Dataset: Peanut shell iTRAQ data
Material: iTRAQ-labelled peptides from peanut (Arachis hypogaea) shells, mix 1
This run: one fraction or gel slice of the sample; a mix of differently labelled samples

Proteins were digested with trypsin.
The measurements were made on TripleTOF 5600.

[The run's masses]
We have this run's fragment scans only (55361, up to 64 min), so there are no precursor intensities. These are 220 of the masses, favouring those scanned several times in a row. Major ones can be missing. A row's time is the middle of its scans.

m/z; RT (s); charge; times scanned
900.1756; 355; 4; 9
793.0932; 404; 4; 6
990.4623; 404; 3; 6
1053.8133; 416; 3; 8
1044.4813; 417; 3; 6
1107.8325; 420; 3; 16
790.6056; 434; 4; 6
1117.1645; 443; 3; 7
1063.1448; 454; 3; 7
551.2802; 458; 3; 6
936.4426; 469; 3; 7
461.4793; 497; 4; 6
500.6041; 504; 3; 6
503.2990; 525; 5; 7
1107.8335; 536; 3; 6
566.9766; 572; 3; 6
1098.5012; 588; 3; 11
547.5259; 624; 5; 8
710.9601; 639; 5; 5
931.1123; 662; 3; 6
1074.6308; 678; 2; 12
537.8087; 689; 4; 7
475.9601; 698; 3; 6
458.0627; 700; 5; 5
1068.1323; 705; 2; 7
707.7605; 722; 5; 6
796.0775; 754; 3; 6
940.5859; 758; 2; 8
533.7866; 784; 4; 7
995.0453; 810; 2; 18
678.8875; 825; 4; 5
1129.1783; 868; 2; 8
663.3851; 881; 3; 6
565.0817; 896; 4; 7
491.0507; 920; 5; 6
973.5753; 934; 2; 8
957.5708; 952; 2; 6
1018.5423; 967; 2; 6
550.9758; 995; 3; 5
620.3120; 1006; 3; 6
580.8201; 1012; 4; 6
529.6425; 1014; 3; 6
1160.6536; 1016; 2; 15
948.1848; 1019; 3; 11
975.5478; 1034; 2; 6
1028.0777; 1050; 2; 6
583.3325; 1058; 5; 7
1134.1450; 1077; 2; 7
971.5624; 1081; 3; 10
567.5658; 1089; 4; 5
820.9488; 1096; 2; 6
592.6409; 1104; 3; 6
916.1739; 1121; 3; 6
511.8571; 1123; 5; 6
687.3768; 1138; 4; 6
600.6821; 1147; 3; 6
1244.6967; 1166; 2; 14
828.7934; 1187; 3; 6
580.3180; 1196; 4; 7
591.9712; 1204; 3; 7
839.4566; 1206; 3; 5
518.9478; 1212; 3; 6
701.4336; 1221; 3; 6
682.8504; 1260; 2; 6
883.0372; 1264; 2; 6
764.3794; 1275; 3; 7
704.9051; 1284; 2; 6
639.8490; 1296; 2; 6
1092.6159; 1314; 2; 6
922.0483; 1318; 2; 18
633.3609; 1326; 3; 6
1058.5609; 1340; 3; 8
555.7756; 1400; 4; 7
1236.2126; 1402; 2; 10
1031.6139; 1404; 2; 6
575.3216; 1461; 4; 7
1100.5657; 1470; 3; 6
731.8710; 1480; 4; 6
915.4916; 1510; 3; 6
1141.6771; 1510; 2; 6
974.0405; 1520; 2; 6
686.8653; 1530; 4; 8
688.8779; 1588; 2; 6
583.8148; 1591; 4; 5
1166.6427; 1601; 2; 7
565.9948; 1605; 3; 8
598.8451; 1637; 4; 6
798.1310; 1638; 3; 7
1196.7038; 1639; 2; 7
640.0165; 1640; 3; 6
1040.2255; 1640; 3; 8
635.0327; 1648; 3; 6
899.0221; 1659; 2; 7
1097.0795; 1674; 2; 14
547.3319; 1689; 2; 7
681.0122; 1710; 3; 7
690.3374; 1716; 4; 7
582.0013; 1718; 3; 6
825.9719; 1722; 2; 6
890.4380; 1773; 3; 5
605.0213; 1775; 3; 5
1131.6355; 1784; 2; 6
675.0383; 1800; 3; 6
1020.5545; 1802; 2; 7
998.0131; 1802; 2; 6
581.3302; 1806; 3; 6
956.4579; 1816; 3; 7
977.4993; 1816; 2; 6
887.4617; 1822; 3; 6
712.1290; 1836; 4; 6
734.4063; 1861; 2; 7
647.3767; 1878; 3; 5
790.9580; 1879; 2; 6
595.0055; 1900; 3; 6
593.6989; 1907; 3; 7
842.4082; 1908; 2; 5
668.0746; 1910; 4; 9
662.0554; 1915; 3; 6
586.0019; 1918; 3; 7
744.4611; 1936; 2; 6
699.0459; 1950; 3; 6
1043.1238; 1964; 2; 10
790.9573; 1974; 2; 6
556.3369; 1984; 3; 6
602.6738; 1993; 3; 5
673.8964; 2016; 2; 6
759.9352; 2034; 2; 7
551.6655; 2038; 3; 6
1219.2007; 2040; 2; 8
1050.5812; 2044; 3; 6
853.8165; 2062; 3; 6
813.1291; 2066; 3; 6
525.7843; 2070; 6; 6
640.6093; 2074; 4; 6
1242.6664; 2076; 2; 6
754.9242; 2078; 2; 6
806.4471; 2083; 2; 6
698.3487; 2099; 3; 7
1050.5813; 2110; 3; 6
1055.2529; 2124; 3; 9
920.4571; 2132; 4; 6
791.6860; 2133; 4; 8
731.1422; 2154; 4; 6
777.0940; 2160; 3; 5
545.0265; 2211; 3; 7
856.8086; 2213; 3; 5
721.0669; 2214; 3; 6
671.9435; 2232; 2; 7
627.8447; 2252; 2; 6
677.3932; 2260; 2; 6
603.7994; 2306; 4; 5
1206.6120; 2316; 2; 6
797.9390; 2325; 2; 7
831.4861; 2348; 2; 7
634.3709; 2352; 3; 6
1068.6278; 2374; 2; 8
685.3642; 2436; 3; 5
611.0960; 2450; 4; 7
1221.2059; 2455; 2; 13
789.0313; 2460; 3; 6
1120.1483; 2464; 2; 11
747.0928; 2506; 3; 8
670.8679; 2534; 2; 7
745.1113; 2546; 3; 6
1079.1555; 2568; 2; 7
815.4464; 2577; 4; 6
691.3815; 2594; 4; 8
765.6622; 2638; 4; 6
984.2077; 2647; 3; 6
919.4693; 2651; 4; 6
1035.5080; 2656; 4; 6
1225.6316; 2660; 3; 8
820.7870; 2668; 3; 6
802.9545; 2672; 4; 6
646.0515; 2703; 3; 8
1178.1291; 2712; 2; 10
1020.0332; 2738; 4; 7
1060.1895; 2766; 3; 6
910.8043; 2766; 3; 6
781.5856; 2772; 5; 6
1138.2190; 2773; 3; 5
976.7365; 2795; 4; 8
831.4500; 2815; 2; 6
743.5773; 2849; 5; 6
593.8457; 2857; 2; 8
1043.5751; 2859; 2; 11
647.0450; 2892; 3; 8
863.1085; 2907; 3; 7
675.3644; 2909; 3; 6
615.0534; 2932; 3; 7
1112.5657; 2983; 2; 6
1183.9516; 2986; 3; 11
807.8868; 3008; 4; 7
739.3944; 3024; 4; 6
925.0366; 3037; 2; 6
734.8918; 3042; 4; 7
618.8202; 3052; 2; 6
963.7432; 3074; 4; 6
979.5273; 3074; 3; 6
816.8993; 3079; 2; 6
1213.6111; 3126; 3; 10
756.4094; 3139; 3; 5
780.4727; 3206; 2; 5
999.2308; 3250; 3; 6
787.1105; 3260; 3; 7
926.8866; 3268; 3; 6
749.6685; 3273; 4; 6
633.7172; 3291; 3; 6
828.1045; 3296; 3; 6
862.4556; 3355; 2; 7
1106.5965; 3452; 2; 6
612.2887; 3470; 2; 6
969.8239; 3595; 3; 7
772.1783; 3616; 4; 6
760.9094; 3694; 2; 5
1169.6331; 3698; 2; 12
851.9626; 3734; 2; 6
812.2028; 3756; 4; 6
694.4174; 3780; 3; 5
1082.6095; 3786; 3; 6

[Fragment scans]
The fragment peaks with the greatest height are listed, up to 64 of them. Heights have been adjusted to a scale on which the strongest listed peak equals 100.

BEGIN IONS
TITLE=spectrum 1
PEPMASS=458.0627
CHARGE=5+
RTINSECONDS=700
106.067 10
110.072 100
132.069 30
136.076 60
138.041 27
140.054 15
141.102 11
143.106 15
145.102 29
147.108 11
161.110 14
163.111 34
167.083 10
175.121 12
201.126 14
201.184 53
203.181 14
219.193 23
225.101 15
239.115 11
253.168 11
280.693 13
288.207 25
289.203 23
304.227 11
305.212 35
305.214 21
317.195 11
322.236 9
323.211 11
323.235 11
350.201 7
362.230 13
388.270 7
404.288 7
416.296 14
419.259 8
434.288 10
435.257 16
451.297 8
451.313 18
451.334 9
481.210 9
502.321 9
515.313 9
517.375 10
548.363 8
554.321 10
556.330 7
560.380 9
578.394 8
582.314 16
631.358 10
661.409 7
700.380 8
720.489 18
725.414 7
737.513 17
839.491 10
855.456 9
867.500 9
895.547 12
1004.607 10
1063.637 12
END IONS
Peptide: (itraq8)-VGVTEPFLMRMAHGAPIR
Reliability: 0.65
Close rivals: other (prob. 0.35)
Ion assignments:
* 110.072 = immonium H
* 288.207 = y2
* 305.214 = whole tag
* 175.121 = y1
* 560.380 = b3
* 855.456 = y15-NH3++
* 700.380 = y12++
* 404.288 = b1

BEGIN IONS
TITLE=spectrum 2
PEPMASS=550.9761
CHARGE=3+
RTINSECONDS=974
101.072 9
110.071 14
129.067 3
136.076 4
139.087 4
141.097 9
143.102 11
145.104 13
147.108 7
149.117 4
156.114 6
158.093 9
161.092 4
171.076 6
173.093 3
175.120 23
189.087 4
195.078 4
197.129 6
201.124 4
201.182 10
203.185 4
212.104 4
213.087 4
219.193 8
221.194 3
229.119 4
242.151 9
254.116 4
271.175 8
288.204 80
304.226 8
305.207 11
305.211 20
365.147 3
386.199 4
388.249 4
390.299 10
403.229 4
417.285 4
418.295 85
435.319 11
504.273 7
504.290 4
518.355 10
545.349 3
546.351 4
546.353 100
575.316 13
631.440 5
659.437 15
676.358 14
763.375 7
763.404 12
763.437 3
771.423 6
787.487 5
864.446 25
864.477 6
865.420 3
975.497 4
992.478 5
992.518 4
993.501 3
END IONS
Peptide: (itraq8)-LQIQTSTATDLR
Reliability: 0.99
Ion assignments:
* 546.353 = b2
* 418.295 = b1
* 288.204 = y2
* 864.446 = y8
* 175.120 = y1
* 305.211 = whole tag
* 659.437 = b3
* 676.358 = y6
* 575.316 = y5
* 763.404 = y7
* 518.355 = a2
* 390.299 = a1
* 101.072 = immonium Q
* 242.151 = int QI
* 158.093 = y1-NH3
* 271.175 = y2-NH3
* 504.273 = y4
* 171.076 = int TS-H2O
* 631.440 = a3
* 787.487 = b4
* 992.518 = y9
* 386.199 = y3-NH3
* 201.124 = int DL-CO
* 161.092 = int TS-CO
* 189.087 = int TS
* 403.229 = y3
* 229.119 = int DL
* 173.093 = int TA

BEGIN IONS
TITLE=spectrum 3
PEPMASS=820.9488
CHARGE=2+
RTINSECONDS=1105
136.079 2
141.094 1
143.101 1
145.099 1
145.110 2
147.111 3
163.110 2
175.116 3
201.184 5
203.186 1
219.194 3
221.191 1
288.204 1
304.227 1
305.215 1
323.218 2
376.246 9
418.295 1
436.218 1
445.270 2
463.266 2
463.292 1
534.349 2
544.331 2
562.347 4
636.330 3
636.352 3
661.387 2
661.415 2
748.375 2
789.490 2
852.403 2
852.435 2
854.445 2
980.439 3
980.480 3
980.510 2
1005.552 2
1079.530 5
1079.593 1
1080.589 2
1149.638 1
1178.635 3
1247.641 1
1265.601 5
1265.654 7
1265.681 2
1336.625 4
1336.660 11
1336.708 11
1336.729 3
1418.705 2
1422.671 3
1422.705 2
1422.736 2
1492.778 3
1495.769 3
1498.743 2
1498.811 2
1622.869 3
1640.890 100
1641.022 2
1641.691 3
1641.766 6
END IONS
Peptide: (itraq8)-ASVVQSEGSFGIR
Reliability: 0.99
Ion assignments:
* 1640.890 = prec
* 1336.660 = b11-NH3
* 376.246 = b1
* 1265.654 = y12
* 1079.530 = y10
* 562.347 = b3
* 636.352 = y6
* 980.480 = y9
* 1178.635 = y11
* 175.116 = y1
* 661.415 = b4
* 534.349 = a3
* 789.490 = b5
* 445.270 = b2-H2O
* 852.435 = y8
* 1005.552 = b7
* 544.331 = b3-H2O
* 748.375 = y7-NH3
* 305.215 = whole tag
* 288.204 = y2
* 1247.641 = y12-H2O

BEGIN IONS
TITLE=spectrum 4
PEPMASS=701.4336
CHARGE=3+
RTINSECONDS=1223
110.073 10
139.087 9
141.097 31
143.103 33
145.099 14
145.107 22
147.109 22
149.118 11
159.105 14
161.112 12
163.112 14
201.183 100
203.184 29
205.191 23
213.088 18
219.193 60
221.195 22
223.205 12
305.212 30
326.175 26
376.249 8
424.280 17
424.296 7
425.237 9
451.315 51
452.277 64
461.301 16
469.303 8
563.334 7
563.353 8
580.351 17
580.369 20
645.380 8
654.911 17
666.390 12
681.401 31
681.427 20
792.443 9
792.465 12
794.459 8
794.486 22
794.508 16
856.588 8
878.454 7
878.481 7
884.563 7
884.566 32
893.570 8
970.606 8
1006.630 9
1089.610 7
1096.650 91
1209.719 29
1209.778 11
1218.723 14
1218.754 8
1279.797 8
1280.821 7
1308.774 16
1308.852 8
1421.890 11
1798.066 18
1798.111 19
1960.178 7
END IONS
Peptide: (itraq8)-FK(itraq8)PDLVITEK(itraq8)
Reliability: 0.99
Ion assignments:
* 1096.650 = b4
* 452.277 = b1
* 451.315 = y1
* 884.566 = b2
* 681.401 = y3
* 305.212 = whole tag
* 1209.719 = b5
* 794.486 = y4
* 580.369 = y2
* 654.911 = b6++
* 424.280 = a1
* 1218.723 = y8
* 1421.890 = b7
* 425.237 = int PDLV
* 1006.630 = y6
* 645.380 = int K(itraq8)PD
* 856.588 = a2
* 893.570 = y5
* 563.334 = y2-NH3

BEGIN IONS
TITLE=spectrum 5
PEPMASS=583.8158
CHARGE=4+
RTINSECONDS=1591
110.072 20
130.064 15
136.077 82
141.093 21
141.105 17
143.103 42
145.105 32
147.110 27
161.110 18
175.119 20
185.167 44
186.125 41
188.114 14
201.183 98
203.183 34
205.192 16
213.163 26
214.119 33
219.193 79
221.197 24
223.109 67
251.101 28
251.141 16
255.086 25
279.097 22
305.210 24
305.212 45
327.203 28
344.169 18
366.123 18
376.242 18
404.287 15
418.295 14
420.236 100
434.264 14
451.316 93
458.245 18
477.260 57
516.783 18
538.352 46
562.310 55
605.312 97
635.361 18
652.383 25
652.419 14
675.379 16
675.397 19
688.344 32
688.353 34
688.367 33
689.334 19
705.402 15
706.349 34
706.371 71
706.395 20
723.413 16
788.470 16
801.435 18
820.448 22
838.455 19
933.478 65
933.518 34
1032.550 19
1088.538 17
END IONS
Peptide: (itraq8)-N(deam)GQTLNVLVSYDANSK(itraq8)
Reliability: 0.99
Ion assignments:
* 420.236 = b1
* 605.312 = b3
* 451.316 = y1
* 136.077 = immonium Y
* 706.371 = b4
* 933.478 = b6
* 477.260 = b2
* 538.352 = y2
* 688.353 = b4-H2O
* 652.383 = y3
* 305.210 = whole tag
* 820.448 = y5-H2O
* 706.395 = y4-NH3
* 838.455 = y5
* 689.334 = b4-NH3
* 1032.550 = b7
* 635.361 = y3-NH3
* 801.435 = b5-H2O
* 1088.538 = y7
* 723.413 = y4
* 705.402 = y4-H2O

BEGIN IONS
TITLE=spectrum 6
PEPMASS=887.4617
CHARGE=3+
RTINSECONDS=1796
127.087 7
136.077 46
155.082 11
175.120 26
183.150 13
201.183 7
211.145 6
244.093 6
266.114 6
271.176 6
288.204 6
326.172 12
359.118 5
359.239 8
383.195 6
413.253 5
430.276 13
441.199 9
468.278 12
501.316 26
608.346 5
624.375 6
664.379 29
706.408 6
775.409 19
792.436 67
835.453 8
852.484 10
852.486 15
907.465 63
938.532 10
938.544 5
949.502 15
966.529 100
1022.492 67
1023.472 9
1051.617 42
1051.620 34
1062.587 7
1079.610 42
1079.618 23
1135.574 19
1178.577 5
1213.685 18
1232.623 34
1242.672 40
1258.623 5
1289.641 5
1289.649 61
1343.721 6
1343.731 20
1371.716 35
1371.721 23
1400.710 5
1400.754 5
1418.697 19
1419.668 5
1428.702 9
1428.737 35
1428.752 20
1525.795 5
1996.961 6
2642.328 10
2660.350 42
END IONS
Peptide: (itraq8)-YRVENLYEGPLDDQYAAAIR
Reliability: 0.99
Ion assignments:
* 966.529 = b5
* 1022.492 = y9
* 792.436 = y7
* 907.465 = y8
* 1289.649 = y12
* 136.077 = immonium Y
* 2660.350 = prec
* 1242.672 = b7
* 1428.737 = b9
* 1051.620 = a6
* 1232.623 = y11
* 664.379 = y6
* 175.120 = y1
* 501.316 = y5
* 1371.721 = b8
* 1079.618 = b6
* 1343.731 = a8
* 1135.574 = y10
* 1418.697 = y13
* 775.409 = y7-NH3
* 949.502 = b5-NH3
* 852.486 = b4
* 430.276 = y4
* 183.150 = int PL-CO
* 326.172 = int PLD
* 468.278 = b1
* 155.082 = int GP
* 938.532 = a5
* 441.199 = int PLDD
* 359.239 = y3
* 835.453 = b4-NH3
* 127.087 = int GP-CO
* 1062.587 = b6-NH3
* 706.408 = b3-NH3
* 383.195 = int GPLD
* 244.093 = int EN
* 624.375 = b2
* 271.176 = y2-NH3
* 1996.961 = b14
* 288.204 = y2
* 211.145 = int PL
* 359.118 = int DDQ
* 1525.795 = b10
* 1400.754 = a9
* 413.253 = y4-NH3
* 1178.577 = b18-NH3++

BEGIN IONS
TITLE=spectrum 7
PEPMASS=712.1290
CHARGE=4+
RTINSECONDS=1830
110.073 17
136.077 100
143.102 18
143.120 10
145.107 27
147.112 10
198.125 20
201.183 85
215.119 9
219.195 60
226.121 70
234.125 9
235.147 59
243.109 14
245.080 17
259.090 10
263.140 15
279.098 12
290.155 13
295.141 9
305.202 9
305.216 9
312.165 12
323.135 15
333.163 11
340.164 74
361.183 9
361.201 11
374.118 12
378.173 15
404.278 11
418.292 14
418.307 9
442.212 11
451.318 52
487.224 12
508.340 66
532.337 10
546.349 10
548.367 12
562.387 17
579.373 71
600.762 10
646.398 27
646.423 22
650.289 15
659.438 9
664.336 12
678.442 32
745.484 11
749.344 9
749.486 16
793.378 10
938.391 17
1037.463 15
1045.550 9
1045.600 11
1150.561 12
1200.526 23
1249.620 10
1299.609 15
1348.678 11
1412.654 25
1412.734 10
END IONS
Peptide: VYDEELQEGHVLVVPQNFAVAGK(itraq8)
Reliability: 0.99
Ion assignments:
* 136.077 = immonium Y
* 340.164 = int PQN
* 579.373 = y3
* 508.340 = y2
* 235.147 = a2
* 451.318 = y1
* 678.442 = y4
* 1412.654 = b12
* 1200.526 = b10
* 110.073 = immonium H
* 749.486 = y5
* 650.289 = b11++
* 1299.609 = b11
* 378.173 = b3
* 263.140 = b2
* 374.118 = int DEE
* 600.762 = b10++
* 749.344 = b6

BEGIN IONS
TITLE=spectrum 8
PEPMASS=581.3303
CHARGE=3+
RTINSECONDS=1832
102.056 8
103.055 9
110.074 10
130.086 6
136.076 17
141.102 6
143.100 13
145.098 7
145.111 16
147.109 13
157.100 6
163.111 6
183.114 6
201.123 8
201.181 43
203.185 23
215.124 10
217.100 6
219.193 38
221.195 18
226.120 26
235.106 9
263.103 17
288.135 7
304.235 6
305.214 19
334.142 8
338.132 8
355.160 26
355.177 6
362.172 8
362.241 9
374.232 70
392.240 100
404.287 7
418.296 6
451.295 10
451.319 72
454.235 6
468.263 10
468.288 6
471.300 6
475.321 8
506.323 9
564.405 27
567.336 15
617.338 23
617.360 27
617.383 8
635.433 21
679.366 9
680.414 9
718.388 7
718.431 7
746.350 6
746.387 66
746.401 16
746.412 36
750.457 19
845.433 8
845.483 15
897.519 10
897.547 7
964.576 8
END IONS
Peptide: (itraq8)-SPQEVFDALK(itraq8)
Reliability: 0.99
Ion assignments:
* 392.240 = b1
* 451.319 = y1
* 617.360 = b3
* 564.405 = y2
* 355.160 = int PQE
* 635.433 = y3
* 305.214 = whole tag
* 750.457 = y4
* 746.401 = b4
* 845.483 = b5
* 102.056 = immonium E
* 334.142 = int FDA
* 362.172 = int VFD
* 897.547 = y5

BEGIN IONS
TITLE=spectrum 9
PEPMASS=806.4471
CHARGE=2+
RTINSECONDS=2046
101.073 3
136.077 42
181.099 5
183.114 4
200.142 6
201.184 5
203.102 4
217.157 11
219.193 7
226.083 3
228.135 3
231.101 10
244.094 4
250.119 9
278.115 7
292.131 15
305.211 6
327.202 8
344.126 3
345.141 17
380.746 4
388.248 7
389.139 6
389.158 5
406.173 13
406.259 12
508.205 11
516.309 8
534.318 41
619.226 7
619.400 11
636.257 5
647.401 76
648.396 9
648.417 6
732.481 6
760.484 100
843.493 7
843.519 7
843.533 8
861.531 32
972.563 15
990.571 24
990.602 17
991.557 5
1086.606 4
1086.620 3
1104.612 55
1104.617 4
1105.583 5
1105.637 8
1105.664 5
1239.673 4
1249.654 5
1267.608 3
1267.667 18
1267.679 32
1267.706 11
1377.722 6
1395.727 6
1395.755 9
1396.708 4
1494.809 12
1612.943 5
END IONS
Peptide: (itraq8)-TQLITENYQVV
Reliability: 0.99
Ion assignments:
* 760.484 = b4
* 647.401 = b3
* 136.077 = immonium Y
* 534.318 = b2
* 1267.679 = b8
* 861.531 = b5
* 990.571 = b6
* 345.141 = int TEN
* 292.131 = int YQ
* 972.563 = b6-H2O
* 406.173 = int NYQ
* 1494.809 = b10
* 406.259 = b1
* 217.157 = y2
* 619.400 = a3
* 508.205 = int TENY
* 250.119 = int NY-CO
* 516.309 = b2-H2O
* 327.202 = y3-H2O
* 278.115 = int NY
* 843.519 = b5-H2O
* 1377.722 = b9-H2O
* 305.211 = whole tag
* 1086.606 = b7-H2O
* 1104.617 = b7
* 244.094 = int EN
* 228.135 = int QV
* 226.083 = int EN-H2O

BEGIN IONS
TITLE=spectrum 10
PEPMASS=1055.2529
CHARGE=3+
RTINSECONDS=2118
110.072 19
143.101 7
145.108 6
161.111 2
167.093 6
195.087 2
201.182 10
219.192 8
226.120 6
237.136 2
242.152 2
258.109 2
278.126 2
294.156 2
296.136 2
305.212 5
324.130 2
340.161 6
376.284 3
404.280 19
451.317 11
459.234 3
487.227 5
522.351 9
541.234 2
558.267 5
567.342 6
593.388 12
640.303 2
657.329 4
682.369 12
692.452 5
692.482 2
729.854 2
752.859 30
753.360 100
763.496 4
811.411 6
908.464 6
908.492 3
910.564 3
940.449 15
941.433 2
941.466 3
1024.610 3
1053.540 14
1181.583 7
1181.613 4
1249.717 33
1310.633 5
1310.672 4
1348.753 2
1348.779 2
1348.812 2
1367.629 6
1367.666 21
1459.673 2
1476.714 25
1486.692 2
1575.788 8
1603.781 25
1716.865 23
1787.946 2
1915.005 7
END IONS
Peptide: (itraq8)-VYDEELQEGHVLVVPQNFAVAAK(itraq8)
Reliability: 0.99
Ion assignments:
* 1249.717 = y9
* 752.859 = b10++
* 1603.781 = b11
* 1716.865 = b12
* 1367.666 = b9
* 404.280 = b1
* 110.072 = immonium H
* 940.449 = b5
* 1053.540 = b6
* 682.369 = b3
* 593.388 = y3
* 451.317 = y1
* 522.351 = y2
* 1575.788 = a11
* 1915.005 = b14
* 908.464 = b13++
* 811.411 = b4
* 340.161 = int PQN
* 226.120 = int PQ
* 167.093 = int GH-CO
* 567.342 = b2
* 692.452 = y4
* 1310.633 = b8
* 558.267 = int PQNFA
* 487.227 = int PQNF
* 305.212 = whole tag
* 657.329 = int PQNFAV
* 1181.613 = b7
* 763.496 = y5
* 376.284 = a1
* 1024.610 = y7
* 910.564 = y6
* 294.156 = int GHV
* 1348.779 = y10
* 1486.692 = b10-H2O
* 195.087 = int GH
* 237.136 = int HV
* 258.109 = int QE
* 324.130 = int EGH

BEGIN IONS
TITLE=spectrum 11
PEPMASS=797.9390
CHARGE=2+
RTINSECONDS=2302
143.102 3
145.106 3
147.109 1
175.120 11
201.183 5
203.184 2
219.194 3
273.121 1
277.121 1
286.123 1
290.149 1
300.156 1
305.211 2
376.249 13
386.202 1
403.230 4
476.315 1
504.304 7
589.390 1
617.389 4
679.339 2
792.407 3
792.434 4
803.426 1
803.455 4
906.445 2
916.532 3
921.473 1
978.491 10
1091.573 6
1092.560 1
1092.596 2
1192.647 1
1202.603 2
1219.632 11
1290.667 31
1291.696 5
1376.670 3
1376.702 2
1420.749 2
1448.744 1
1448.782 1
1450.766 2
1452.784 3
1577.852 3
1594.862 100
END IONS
Peptide: (itraq8)-AQLGEIFELDR
Reliability: 0.99
Ion assignments:
* 1594.862 = prec
* 376.249 = b1
* 1219.632 = y10
* 175.120 = y1
* 978.491 = y8
* 504.304 = b2
* 1091.573 = y9
* 617.389 = b3
* 803.455 = b5
* 792.434 = y6
* 403.230 = y3
* 916.532 = b6
* 305.211 = whole tag
* 1202.603 = y10-NH3
* 679.339 = y5
* 1420.749 = b10
* 273.121 = y2-NH3
* 476.315 = a2
* 1192.647 = b8
* 386.202 = y3-NH3
* 921.473 = y7
* 300.156 = int LGE
* 589.390 = a3
* 290.149 = y2

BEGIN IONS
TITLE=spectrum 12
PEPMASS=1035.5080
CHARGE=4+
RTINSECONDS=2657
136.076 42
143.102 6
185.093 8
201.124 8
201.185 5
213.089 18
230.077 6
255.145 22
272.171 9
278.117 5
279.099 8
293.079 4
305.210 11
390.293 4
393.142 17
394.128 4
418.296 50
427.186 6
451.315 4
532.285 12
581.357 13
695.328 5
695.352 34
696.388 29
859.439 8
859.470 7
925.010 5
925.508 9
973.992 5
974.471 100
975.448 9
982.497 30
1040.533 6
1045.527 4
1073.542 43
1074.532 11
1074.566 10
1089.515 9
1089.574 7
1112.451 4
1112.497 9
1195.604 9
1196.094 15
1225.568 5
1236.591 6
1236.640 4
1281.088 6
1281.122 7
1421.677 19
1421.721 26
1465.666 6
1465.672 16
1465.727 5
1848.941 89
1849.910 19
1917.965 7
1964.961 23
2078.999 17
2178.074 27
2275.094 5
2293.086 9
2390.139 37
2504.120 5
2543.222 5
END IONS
Peptide: (itraq8)-IYDYDVYNDLGNPDVDN(deam)SLARPVLGGSSEYPYPR
Reliability: 0.90
Ion assignments:
* 974.471 = b5
* 1848.941 = y17
* 418.296 = b1
* 1073.542 = b6
* 136.076 = immonium Y
* 2390.139 = y22
* 695.352 = y5
* 982.497 = y18++
* 696.388 = b3
* 2178.074 = y20
* 1421.721 = y13
* 255.145 = y2-NH3
* 2078.999 = y19
* 393.142 = int YND
* 1465.672 = b9
* 581.357 = b2
* 532.285 = y4
* 305.210 = whole tag
* 1195.604 = y22++
* 2293.086 = y21
* 272.171 = y2
* 1112.497 = y10
* 859.439 = b4
* 201.124 = int SL
* 279.099 = int YD
* 1281.122 = y24++
* 1236.591 = b7
* 230.077 = int ND
* 1225.568 = y11
* 973.992 = y18-NH3++
* 2275.094 = y21-H2O
* 2543.222 = y24-H2O

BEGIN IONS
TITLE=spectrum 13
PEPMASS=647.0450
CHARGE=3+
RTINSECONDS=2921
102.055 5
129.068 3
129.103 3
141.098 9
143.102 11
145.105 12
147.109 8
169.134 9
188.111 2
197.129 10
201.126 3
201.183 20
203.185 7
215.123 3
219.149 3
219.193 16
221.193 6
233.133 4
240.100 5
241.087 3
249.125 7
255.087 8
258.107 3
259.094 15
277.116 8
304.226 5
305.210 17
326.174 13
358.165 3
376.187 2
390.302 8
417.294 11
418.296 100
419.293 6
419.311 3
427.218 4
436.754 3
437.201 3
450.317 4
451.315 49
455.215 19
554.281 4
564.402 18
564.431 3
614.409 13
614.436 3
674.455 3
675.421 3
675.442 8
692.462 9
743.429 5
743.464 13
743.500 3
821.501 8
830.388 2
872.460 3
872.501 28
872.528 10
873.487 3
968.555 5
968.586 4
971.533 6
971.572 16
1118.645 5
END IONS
Peptide: (itraq8)-IPVEEVFEQLK(itraq8)
Reliability: 0.99
Ion assignments:
* 418.296 = b1
* 451.315 = y1
* 872.501 = b5
* 455.215 = int PVEE
* 564.402 = y2
* 305.210 = whole tag
* 971.572 = b6
* 259.094 = int EE
* 326.174 = int PVE
* 743.464 = b4
* 614.409 = b3
* 197.129 = int PV
* 692.462 = y3
* 169.134 = int PV-CO
* 821.501 = y4
* 675.442 = y3-NH3
* 277.116 = int FE
* 390.302 = a1
* 249.125 = int FE-CO
* 240.100 = int EQ-H2O
* 1118.645 = b7
* 102.055 = immonium E
* 554.281 = int PVEEV
* 968.586 = y5
* 258.107 = int EQ
* 674.455 = y3-H2O
* 376.187 = int EVF

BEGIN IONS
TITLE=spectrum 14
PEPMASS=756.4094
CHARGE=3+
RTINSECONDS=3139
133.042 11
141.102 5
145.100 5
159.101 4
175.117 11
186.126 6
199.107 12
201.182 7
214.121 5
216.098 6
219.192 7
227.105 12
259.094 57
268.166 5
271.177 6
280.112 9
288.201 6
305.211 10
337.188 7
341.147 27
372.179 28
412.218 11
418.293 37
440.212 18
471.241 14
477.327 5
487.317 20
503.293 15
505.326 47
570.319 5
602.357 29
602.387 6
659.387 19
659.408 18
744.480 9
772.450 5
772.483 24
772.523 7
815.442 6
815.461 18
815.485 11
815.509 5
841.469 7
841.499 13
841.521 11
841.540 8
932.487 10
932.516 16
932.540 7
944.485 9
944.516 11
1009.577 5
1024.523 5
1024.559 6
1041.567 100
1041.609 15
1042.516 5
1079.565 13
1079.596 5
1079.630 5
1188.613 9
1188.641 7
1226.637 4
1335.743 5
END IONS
Peptide: (itraq8)-LSPGLC(cam)FFPENVVSQIR
Reliability: 0.99
Ion assignments:
* 1041.567 = y9
* 505.326 = b2
* 418.293 = b1
* 602.357 = y5
* 341.147 = int PEN
* 772.483 = b5
* 487.317 = b2-H2O
* 440.212 = int PENV
* 659.408 = b4
* 932.516 = b6
* 503.293 = y4
* 944.516 = y8
* 133.042 = immonium C(cam)
* 175.117 = y1
* 815.485 = y7
* 305.211 = whole tag
* 1188.641 = y10
* 271.177 = y2-NH3
* 216.098 = int SQ
* 1024.559 = y9-NH3
* 602.387 = b3
* 288.201 = y2
* 477.327 = a2
* 1079.596 = b7
* 268.166 = int PGL
* 1226.637 = b8

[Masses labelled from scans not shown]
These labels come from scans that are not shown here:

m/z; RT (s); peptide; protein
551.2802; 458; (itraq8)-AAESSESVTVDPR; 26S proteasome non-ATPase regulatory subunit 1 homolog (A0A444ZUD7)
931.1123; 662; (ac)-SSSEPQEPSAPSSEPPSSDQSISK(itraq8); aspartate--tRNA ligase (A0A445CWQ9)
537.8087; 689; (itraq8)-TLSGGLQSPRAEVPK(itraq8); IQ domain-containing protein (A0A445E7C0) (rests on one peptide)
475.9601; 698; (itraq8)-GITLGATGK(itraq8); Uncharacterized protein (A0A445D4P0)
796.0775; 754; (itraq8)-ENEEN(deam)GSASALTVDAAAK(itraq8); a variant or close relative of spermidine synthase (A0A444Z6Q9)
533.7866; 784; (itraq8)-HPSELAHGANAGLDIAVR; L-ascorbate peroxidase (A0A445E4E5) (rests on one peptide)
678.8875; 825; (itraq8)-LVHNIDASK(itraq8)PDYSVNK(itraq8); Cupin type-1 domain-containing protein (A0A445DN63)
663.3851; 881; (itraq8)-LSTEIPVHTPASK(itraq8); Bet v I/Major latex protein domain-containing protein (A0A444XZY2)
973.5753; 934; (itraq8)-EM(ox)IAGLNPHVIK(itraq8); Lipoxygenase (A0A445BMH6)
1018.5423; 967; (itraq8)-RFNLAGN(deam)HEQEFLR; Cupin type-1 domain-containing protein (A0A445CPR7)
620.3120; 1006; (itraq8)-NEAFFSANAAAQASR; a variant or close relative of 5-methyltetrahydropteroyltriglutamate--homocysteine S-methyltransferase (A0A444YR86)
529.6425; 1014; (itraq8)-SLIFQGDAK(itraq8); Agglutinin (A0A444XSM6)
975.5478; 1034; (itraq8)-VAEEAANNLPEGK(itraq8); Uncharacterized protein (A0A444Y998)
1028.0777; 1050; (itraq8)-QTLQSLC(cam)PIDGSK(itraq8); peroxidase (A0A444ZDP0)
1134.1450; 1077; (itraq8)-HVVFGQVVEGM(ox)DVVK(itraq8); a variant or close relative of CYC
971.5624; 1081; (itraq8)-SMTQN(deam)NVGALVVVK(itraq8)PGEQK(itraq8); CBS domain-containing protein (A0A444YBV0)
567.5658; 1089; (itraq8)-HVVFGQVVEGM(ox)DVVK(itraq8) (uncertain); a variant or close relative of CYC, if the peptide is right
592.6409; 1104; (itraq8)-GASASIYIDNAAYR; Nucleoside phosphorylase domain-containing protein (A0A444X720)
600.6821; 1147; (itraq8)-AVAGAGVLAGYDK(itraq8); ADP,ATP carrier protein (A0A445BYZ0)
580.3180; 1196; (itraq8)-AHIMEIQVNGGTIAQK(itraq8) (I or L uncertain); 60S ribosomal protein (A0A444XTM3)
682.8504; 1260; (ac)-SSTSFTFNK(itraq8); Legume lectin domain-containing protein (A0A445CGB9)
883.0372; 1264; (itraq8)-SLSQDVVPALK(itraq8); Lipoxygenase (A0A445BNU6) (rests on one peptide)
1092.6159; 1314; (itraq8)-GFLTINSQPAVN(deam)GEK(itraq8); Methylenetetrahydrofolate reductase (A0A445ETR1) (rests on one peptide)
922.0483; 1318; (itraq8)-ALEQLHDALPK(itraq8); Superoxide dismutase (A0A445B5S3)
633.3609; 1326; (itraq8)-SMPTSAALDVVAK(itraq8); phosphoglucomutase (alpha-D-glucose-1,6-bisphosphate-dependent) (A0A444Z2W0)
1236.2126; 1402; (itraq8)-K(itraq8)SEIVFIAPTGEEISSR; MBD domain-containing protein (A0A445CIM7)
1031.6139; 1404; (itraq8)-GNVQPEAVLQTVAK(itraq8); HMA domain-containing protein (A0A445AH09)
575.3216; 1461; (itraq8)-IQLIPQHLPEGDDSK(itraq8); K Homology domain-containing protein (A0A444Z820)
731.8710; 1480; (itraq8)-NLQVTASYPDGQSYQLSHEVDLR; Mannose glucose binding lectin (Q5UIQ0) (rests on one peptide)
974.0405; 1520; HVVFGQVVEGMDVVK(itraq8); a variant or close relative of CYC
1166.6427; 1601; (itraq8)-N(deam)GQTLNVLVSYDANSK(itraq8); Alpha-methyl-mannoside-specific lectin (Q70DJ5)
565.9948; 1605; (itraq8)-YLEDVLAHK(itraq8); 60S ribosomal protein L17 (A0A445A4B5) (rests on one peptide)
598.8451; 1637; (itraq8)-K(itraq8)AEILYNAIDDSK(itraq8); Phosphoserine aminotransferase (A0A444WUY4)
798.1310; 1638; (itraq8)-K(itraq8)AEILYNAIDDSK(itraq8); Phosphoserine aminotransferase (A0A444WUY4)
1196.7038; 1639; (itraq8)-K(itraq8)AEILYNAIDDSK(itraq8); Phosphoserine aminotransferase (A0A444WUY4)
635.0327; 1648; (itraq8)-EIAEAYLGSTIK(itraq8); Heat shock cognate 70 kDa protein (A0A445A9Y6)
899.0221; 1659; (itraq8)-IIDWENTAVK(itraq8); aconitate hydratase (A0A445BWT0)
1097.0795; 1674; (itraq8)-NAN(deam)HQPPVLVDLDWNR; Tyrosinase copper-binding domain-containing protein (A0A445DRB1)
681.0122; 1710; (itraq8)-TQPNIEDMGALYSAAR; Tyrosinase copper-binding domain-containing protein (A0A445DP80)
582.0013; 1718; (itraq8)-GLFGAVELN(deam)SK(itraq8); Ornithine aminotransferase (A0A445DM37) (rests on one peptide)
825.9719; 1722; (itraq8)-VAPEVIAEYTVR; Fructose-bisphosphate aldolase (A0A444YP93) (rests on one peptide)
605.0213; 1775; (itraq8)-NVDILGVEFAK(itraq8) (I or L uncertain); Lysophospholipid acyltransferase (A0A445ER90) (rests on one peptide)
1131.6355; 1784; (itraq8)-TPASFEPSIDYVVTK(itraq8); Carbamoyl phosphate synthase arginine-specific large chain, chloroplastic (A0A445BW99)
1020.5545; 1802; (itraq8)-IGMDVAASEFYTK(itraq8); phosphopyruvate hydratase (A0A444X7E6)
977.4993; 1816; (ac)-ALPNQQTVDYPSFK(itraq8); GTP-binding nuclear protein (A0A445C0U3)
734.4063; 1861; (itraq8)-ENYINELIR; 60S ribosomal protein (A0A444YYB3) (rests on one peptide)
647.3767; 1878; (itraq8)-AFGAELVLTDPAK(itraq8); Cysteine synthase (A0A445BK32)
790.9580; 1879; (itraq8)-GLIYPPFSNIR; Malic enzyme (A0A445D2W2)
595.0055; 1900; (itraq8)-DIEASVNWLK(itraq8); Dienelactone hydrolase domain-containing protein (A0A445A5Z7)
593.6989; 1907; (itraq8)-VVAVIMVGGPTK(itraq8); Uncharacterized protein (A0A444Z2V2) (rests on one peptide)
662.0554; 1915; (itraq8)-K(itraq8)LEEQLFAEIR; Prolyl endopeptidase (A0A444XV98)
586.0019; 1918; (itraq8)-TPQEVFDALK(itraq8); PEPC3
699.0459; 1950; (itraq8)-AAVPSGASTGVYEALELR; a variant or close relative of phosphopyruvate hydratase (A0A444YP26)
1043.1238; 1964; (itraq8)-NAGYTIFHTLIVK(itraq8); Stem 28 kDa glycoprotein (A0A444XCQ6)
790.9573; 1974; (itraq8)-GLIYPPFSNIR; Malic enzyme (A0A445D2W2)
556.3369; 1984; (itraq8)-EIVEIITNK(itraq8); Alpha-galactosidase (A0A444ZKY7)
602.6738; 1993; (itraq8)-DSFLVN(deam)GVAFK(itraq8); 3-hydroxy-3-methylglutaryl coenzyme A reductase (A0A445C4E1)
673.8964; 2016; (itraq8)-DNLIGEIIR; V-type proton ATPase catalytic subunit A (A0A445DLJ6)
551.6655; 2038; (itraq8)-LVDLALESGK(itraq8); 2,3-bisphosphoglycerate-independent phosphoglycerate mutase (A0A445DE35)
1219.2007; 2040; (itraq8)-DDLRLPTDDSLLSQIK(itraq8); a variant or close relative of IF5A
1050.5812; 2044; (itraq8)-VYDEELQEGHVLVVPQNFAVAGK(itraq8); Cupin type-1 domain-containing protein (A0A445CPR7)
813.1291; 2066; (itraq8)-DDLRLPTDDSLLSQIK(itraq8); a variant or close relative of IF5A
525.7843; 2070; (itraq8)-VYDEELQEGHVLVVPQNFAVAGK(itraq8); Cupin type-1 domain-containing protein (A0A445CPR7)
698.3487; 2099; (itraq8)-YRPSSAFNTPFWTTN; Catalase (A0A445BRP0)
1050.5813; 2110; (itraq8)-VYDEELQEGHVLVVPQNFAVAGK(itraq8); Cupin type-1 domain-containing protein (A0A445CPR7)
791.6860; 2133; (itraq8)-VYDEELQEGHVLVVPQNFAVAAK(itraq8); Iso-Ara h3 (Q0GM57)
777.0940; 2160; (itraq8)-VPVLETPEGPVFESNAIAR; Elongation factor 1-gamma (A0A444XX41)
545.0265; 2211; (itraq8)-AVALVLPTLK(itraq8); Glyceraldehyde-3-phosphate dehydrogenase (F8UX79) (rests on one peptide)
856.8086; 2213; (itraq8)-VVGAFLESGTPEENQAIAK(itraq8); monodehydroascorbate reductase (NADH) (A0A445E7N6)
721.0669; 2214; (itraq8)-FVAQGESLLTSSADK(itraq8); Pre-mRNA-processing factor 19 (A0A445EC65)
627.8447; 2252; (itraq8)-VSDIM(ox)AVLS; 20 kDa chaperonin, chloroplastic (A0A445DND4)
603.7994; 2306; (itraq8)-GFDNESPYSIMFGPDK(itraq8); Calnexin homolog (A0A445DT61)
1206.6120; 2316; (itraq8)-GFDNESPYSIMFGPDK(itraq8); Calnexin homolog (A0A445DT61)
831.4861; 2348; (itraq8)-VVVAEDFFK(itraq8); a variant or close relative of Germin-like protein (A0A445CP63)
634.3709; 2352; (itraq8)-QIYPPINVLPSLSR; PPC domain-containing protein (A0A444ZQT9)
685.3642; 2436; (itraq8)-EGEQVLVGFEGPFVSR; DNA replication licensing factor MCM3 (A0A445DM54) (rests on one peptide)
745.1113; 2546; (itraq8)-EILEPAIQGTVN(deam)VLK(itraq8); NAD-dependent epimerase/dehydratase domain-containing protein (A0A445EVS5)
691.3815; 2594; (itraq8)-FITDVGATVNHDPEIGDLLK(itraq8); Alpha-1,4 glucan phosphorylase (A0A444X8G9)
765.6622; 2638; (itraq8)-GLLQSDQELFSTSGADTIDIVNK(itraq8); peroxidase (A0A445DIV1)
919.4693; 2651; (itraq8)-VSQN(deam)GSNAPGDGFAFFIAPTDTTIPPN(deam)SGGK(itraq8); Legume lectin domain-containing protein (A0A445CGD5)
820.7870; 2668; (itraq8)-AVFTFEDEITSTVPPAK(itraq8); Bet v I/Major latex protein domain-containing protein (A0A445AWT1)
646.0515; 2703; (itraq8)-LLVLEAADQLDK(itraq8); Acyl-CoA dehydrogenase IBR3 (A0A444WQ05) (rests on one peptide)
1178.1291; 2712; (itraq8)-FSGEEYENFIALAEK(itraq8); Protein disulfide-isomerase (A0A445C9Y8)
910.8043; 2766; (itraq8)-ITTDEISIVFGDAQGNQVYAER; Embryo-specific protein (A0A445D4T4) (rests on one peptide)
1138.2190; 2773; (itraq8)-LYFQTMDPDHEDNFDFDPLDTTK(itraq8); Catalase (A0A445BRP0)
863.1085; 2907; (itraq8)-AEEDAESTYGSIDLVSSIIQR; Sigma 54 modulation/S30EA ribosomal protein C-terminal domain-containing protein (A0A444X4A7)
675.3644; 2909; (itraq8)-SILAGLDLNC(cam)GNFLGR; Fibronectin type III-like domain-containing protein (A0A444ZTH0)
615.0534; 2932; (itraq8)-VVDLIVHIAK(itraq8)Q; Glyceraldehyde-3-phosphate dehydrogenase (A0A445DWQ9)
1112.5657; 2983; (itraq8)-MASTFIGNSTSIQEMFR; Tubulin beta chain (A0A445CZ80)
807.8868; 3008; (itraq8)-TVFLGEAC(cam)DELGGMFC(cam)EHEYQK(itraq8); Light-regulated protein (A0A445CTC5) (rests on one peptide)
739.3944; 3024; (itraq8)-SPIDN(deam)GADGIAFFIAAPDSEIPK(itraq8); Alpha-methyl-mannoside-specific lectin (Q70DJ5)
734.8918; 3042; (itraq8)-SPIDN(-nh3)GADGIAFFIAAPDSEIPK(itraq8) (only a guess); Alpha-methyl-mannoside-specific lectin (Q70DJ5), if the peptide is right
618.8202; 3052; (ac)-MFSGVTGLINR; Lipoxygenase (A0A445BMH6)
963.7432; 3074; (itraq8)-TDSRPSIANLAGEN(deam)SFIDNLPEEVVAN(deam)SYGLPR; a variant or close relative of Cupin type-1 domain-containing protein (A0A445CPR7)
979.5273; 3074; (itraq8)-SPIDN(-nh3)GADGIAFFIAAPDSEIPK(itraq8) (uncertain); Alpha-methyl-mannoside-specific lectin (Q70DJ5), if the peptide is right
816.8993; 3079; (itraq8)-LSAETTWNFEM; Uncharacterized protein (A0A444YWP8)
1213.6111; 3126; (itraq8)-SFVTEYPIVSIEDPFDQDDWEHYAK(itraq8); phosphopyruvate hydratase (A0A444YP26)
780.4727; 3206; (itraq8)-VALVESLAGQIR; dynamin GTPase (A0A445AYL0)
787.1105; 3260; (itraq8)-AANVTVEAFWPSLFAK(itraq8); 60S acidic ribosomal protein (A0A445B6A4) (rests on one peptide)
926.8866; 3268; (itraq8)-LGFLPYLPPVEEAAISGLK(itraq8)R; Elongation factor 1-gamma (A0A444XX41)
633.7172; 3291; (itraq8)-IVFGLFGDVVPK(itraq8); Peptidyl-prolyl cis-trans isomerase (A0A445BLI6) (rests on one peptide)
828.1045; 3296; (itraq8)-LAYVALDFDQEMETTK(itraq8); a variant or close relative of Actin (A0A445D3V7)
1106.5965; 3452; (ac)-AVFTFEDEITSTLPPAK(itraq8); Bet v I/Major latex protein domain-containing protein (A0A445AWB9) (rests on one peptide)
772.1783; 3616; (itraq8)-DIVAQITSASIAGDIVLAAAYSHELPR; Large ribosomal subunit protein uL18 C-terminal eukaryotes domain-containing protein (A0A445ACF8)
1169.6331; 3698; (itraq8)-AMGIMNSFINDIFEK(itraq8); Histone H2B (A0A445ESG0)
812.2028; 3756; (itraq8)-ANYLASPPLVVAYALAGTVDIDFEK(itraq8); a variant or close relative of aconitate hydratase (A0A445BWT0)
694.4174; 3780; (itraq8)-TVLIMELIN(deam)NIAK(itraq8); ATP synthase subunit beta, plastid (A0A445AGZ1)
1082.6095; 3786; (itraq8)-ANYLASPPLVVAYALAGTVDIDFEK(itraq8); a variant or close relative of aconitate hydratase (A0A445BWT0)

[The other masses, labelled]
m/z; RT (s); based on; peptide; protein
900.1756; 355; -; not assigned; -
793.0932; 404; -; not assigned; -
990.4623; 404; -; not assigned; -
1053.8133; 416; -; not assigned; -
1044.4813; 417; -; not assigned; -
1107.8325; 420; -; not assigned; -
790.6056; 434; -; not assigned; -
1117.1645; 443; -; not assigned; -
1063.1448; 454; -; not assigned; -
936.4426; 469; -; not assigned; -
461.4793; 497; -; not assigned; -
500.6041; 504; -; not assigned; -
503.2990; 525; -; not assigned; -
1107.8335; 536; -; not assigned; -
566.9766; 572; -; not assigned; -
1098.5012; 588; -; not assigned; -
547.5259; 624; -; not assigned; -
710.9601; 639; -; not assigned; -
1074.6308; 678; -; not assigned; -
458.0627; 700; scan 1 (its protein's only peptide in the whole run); (itraq8)-VGVTEPFLMRMAHGAPIR (uncertain); Helicase and polymerase-containing protein TEBICHI (A0A444YUG5), if the peptide is right (rests on one peptide)
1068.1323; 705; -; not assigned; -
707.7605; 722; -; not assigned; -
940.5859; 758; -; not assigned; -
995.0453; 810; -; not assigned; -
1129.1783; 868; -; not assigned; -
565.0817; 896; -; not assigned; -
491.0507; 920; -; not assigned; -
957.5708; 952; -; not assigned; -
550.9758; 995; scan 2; (itraq8)-LQIQTSTATDLR; Citrate synthase (A0A444Y174)
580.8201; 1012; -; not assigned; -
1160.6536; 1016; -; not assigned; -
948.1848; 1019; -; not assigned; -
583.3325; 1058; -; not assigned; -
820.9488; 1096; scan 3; (itraq8)-ASVVQSEGSFGIR; MICOS complex subunit MIC60 (A0A444ZX73)
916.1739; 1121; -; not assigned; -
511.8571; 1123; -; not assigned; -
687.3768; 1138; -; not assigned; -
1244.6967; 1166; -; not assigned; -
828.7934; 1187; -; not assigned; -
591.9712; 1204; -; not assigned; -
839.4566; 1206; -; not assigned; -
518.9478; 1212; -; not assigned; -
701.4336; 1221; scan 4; (itraq8)-FK(itraq8)PDLVITEK(itraq8); T-complex protein 1 subunit gamma (A0A444XPS3)
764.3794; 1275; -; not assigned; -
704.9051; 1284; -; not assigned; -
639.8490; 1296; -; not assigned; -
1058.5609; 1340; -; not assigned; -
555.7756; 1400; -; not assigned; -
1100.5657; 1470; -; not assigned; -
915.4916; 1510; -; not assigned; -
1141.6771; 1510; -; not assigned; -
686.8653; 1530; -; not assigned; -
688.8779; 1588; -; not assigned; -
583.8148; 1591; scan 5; (itraq8)-N(deam)GQTLNVLVSYDANSK(itraq8); Alpha-methyl-mannoside-specific lectin (Q70DJ5)
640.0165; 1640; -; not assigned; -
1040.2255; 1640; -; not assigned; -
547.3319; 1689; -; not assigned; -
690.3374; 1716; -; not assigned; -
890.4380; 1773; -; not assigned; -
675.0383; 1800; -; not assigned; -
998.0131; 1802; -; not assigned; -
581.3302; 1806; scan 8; (itraq8)-SPQEVFDALK(itraq8); phosphoenolpyruvate carboxylase (A0A445CI83)
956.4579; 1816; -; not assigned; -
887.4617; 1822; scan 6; (itraq8)-YRVENLYEGPLDDQYAAAIR; Tr-type G domain-containing protein (A0A444Y212)
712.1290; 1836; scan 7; VYDEELQEGHVLVVPQNFAVAGK(itraq8); Cupin type-1 domain-containing protein (A0A445CPR7)
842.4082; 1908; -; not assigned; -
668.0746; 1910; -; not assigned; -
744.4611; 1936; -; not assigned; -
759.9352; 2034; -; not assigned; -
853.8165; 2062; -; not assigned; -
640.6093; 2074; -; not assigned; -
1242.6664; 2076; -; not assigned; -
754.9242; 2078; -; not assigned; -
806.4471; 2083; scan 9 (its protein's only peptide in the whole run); (itraq8)-TQLITENYQVV; Coatomer subunit delta (A0A445BEC7) (rests on one peptide)
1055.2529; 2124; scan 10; (itraq8)-VYDEELQEGHVLVVPQNFAVAAK(itraq8); Iso-Ara h3 (Q0GM57)
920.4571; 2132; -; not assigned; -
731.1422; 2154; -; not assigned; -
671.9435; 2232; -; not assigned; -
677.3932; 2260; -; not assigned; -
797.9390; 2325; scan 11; (itraq8)-AQLGEIFELDR; psbB
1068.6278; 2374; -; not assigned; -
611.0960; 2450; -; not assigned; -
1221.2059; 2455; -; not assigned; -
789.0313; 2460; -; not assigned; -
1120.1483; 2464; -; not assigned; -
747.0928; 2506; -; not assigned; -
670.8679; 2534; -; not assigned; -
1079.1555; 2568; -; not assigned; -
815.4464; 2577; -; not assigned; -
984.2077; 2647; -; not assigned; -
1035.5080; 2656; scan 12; (itraq8)-IYDYDVYNDLGNPDVDN(deam)SLARPVLGGSSEYPYPR; a variant or close relative of Lipoxygenase (A0A6B9V5K7)
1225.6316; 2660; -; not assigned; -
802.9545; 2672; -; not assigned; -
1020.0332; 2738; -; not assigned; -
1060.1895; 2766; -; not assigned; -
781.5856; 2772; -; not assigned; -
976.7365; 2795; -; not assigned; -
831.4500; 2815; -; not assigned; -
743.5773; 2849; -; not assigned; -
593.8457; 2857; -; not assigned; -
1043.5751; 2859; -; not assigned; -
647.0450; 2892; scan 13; (itraq8)-IPVEEVFEQLK(itraq8); Plasma membrane ATPase (A0A445DHT1)
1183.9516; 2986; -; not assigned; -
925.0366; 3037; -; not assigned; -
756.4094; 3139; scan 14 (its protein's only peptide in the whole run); (itraq8)-LSPGLC(cam)FFPENVVSQIR; Pectin acetylesterase (A0A444WW48) (rests on one peptide)
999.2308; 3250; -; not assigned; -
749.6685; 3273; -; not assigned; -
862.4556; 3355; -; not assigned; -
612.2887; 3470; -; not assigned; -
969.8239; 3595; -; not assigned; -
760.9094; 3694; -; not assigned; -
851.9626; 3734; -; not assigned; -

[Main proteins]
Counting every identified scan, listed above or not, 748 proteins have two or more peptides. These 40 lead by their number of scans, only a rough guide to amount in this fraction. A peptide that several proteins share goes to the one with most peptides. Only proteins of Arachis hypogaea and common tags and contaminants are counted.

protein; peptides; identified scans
phosphopyruvate hydratase (Ahy_B06g082926, A0A444YP26); 16; 439
Alpha-methyl-mannoside-specific lectin (Q70DJ5); 15; 382
Legume lectin domain-containing protein (Ahy_A09g041438, A0A445BCR7); 11; 237
Lectin (Ahy_B09g098987, A0A444XSL0); 19; 150
ATP synthase subunit beta (Ahy_B09g099922, A0A444XW75); 8; 139
Cupin type-1 domain-containing protein (Ahy_A06g027766, A0A445CPR7); 25; 138
Iso-Ara h3 (Q0GM57); 7; 111
Bet v I/Major latex protein domain-containing protein (Ahy_B01g055598, A0A445AWT1); 5; 92
Eukaryotic translation initiation factor 5A (IF5A, J7LMM2); 7; 83
Heat shock cognate 70 kDa protein (Ahy_B03g068396, A0A445A9Y6); 16; 79
Lipoxygenase (DS421_19g647410, A0A6B9V5K7); 23; 74
Glyceraldehyde-3-phosphate dehydrogenase (Ahy_A03g014022, A0A445DWQ9); 16; 69
Lipoxygenase (Ahy_A09g045482, A0A445BMH6); 20; 65
Tubulin beta chain (Ahy_A05g021967, A0A445CZ80); 10; 64
Actin (Ahy_A05g023586, A0A445D3V7); 9; 55
Agglutinin (Ahy_B09g099017, A0A444XSM6); 4; 52
Tubulin alpha chain (Ahy_A07g033303, A0A445BU13); 5; 49
Ara h 8 allergen isoform (Ahy_Scaffold6g108211, B0YIU5); 3; 48
Tr-type G domain-containing protein (Ahy_B08g091358, A0A444Y212); 12; 47
PPC domain-containing protein (Ahy_B04g073551, A0A444ZQT9); 7; 47
Pyruvate dehydrogenase E1 component subunit beta (Ahy_B04g071998, A0A444ZM49); 6; 47
Elongation factor Tu (Ahy_B06g080075, A0A444YGW9); 8; 46
Photosystem II CP47 reaction center protein (psbB, A0A191UJ98); 7; 46
Mitochondrial outer membrane protein porin (Ahy_A10g047731, A0A445B3G3); 4; 46
Malate dehydrogenase (Ahy_B03g066347, A0A445A3S6); 12; 43
Proteasome subunit alpha type (Ahy_A10g047187, A0A445B1X8); 2; 43
Tyrosinase copper-binding domain-containing protein (Ahy_A03g011642, A0A445DRB1); 10; 42
Allergen Ara h 1, clone P41B (P43238); 11; 41
Cysteine proteinase (Ahy_A06g030910, A0A445CXS3); 3; 41
Superoxide dismutase (Ahy_A10g048729, A0A445B5S3); 3; 38
Polyadenylate-binding protein (Ahy_B10g103251, A0A444X3D0); 10; 37
Legume lectin domain-containing protein (Ahy_A07g036504, A0A445CGB9); 8; 37
monodehydroascorbate reductase (NADH) (Ahy_A02g005596, A0A445E7N6); 4; 37
ADP,ATP carrier protein (Ahy_A08g040348, A0A445BYZ0); 5; 35
Tyrosinase copper-binding domain-containing protein (Ahy_B03g063269, A0A444ZWU6); 6; 34
Protein disulfide-isomerase (Ahy_A07g033739, A0A445C9Y8); 8; 33
Histone H2B (Ahy_A01g003225, A0A445ESG0); 3; 33
aconitate hydratase (Ahy_A08g039624, A0A445BWT0); 7; 32
Chaperonin CPN60-2 (Ahy_B09g098392, A0A444XRR7); 7; 32
Catalase (Ahy_A08g037744, A0A445BRP0); 12; 31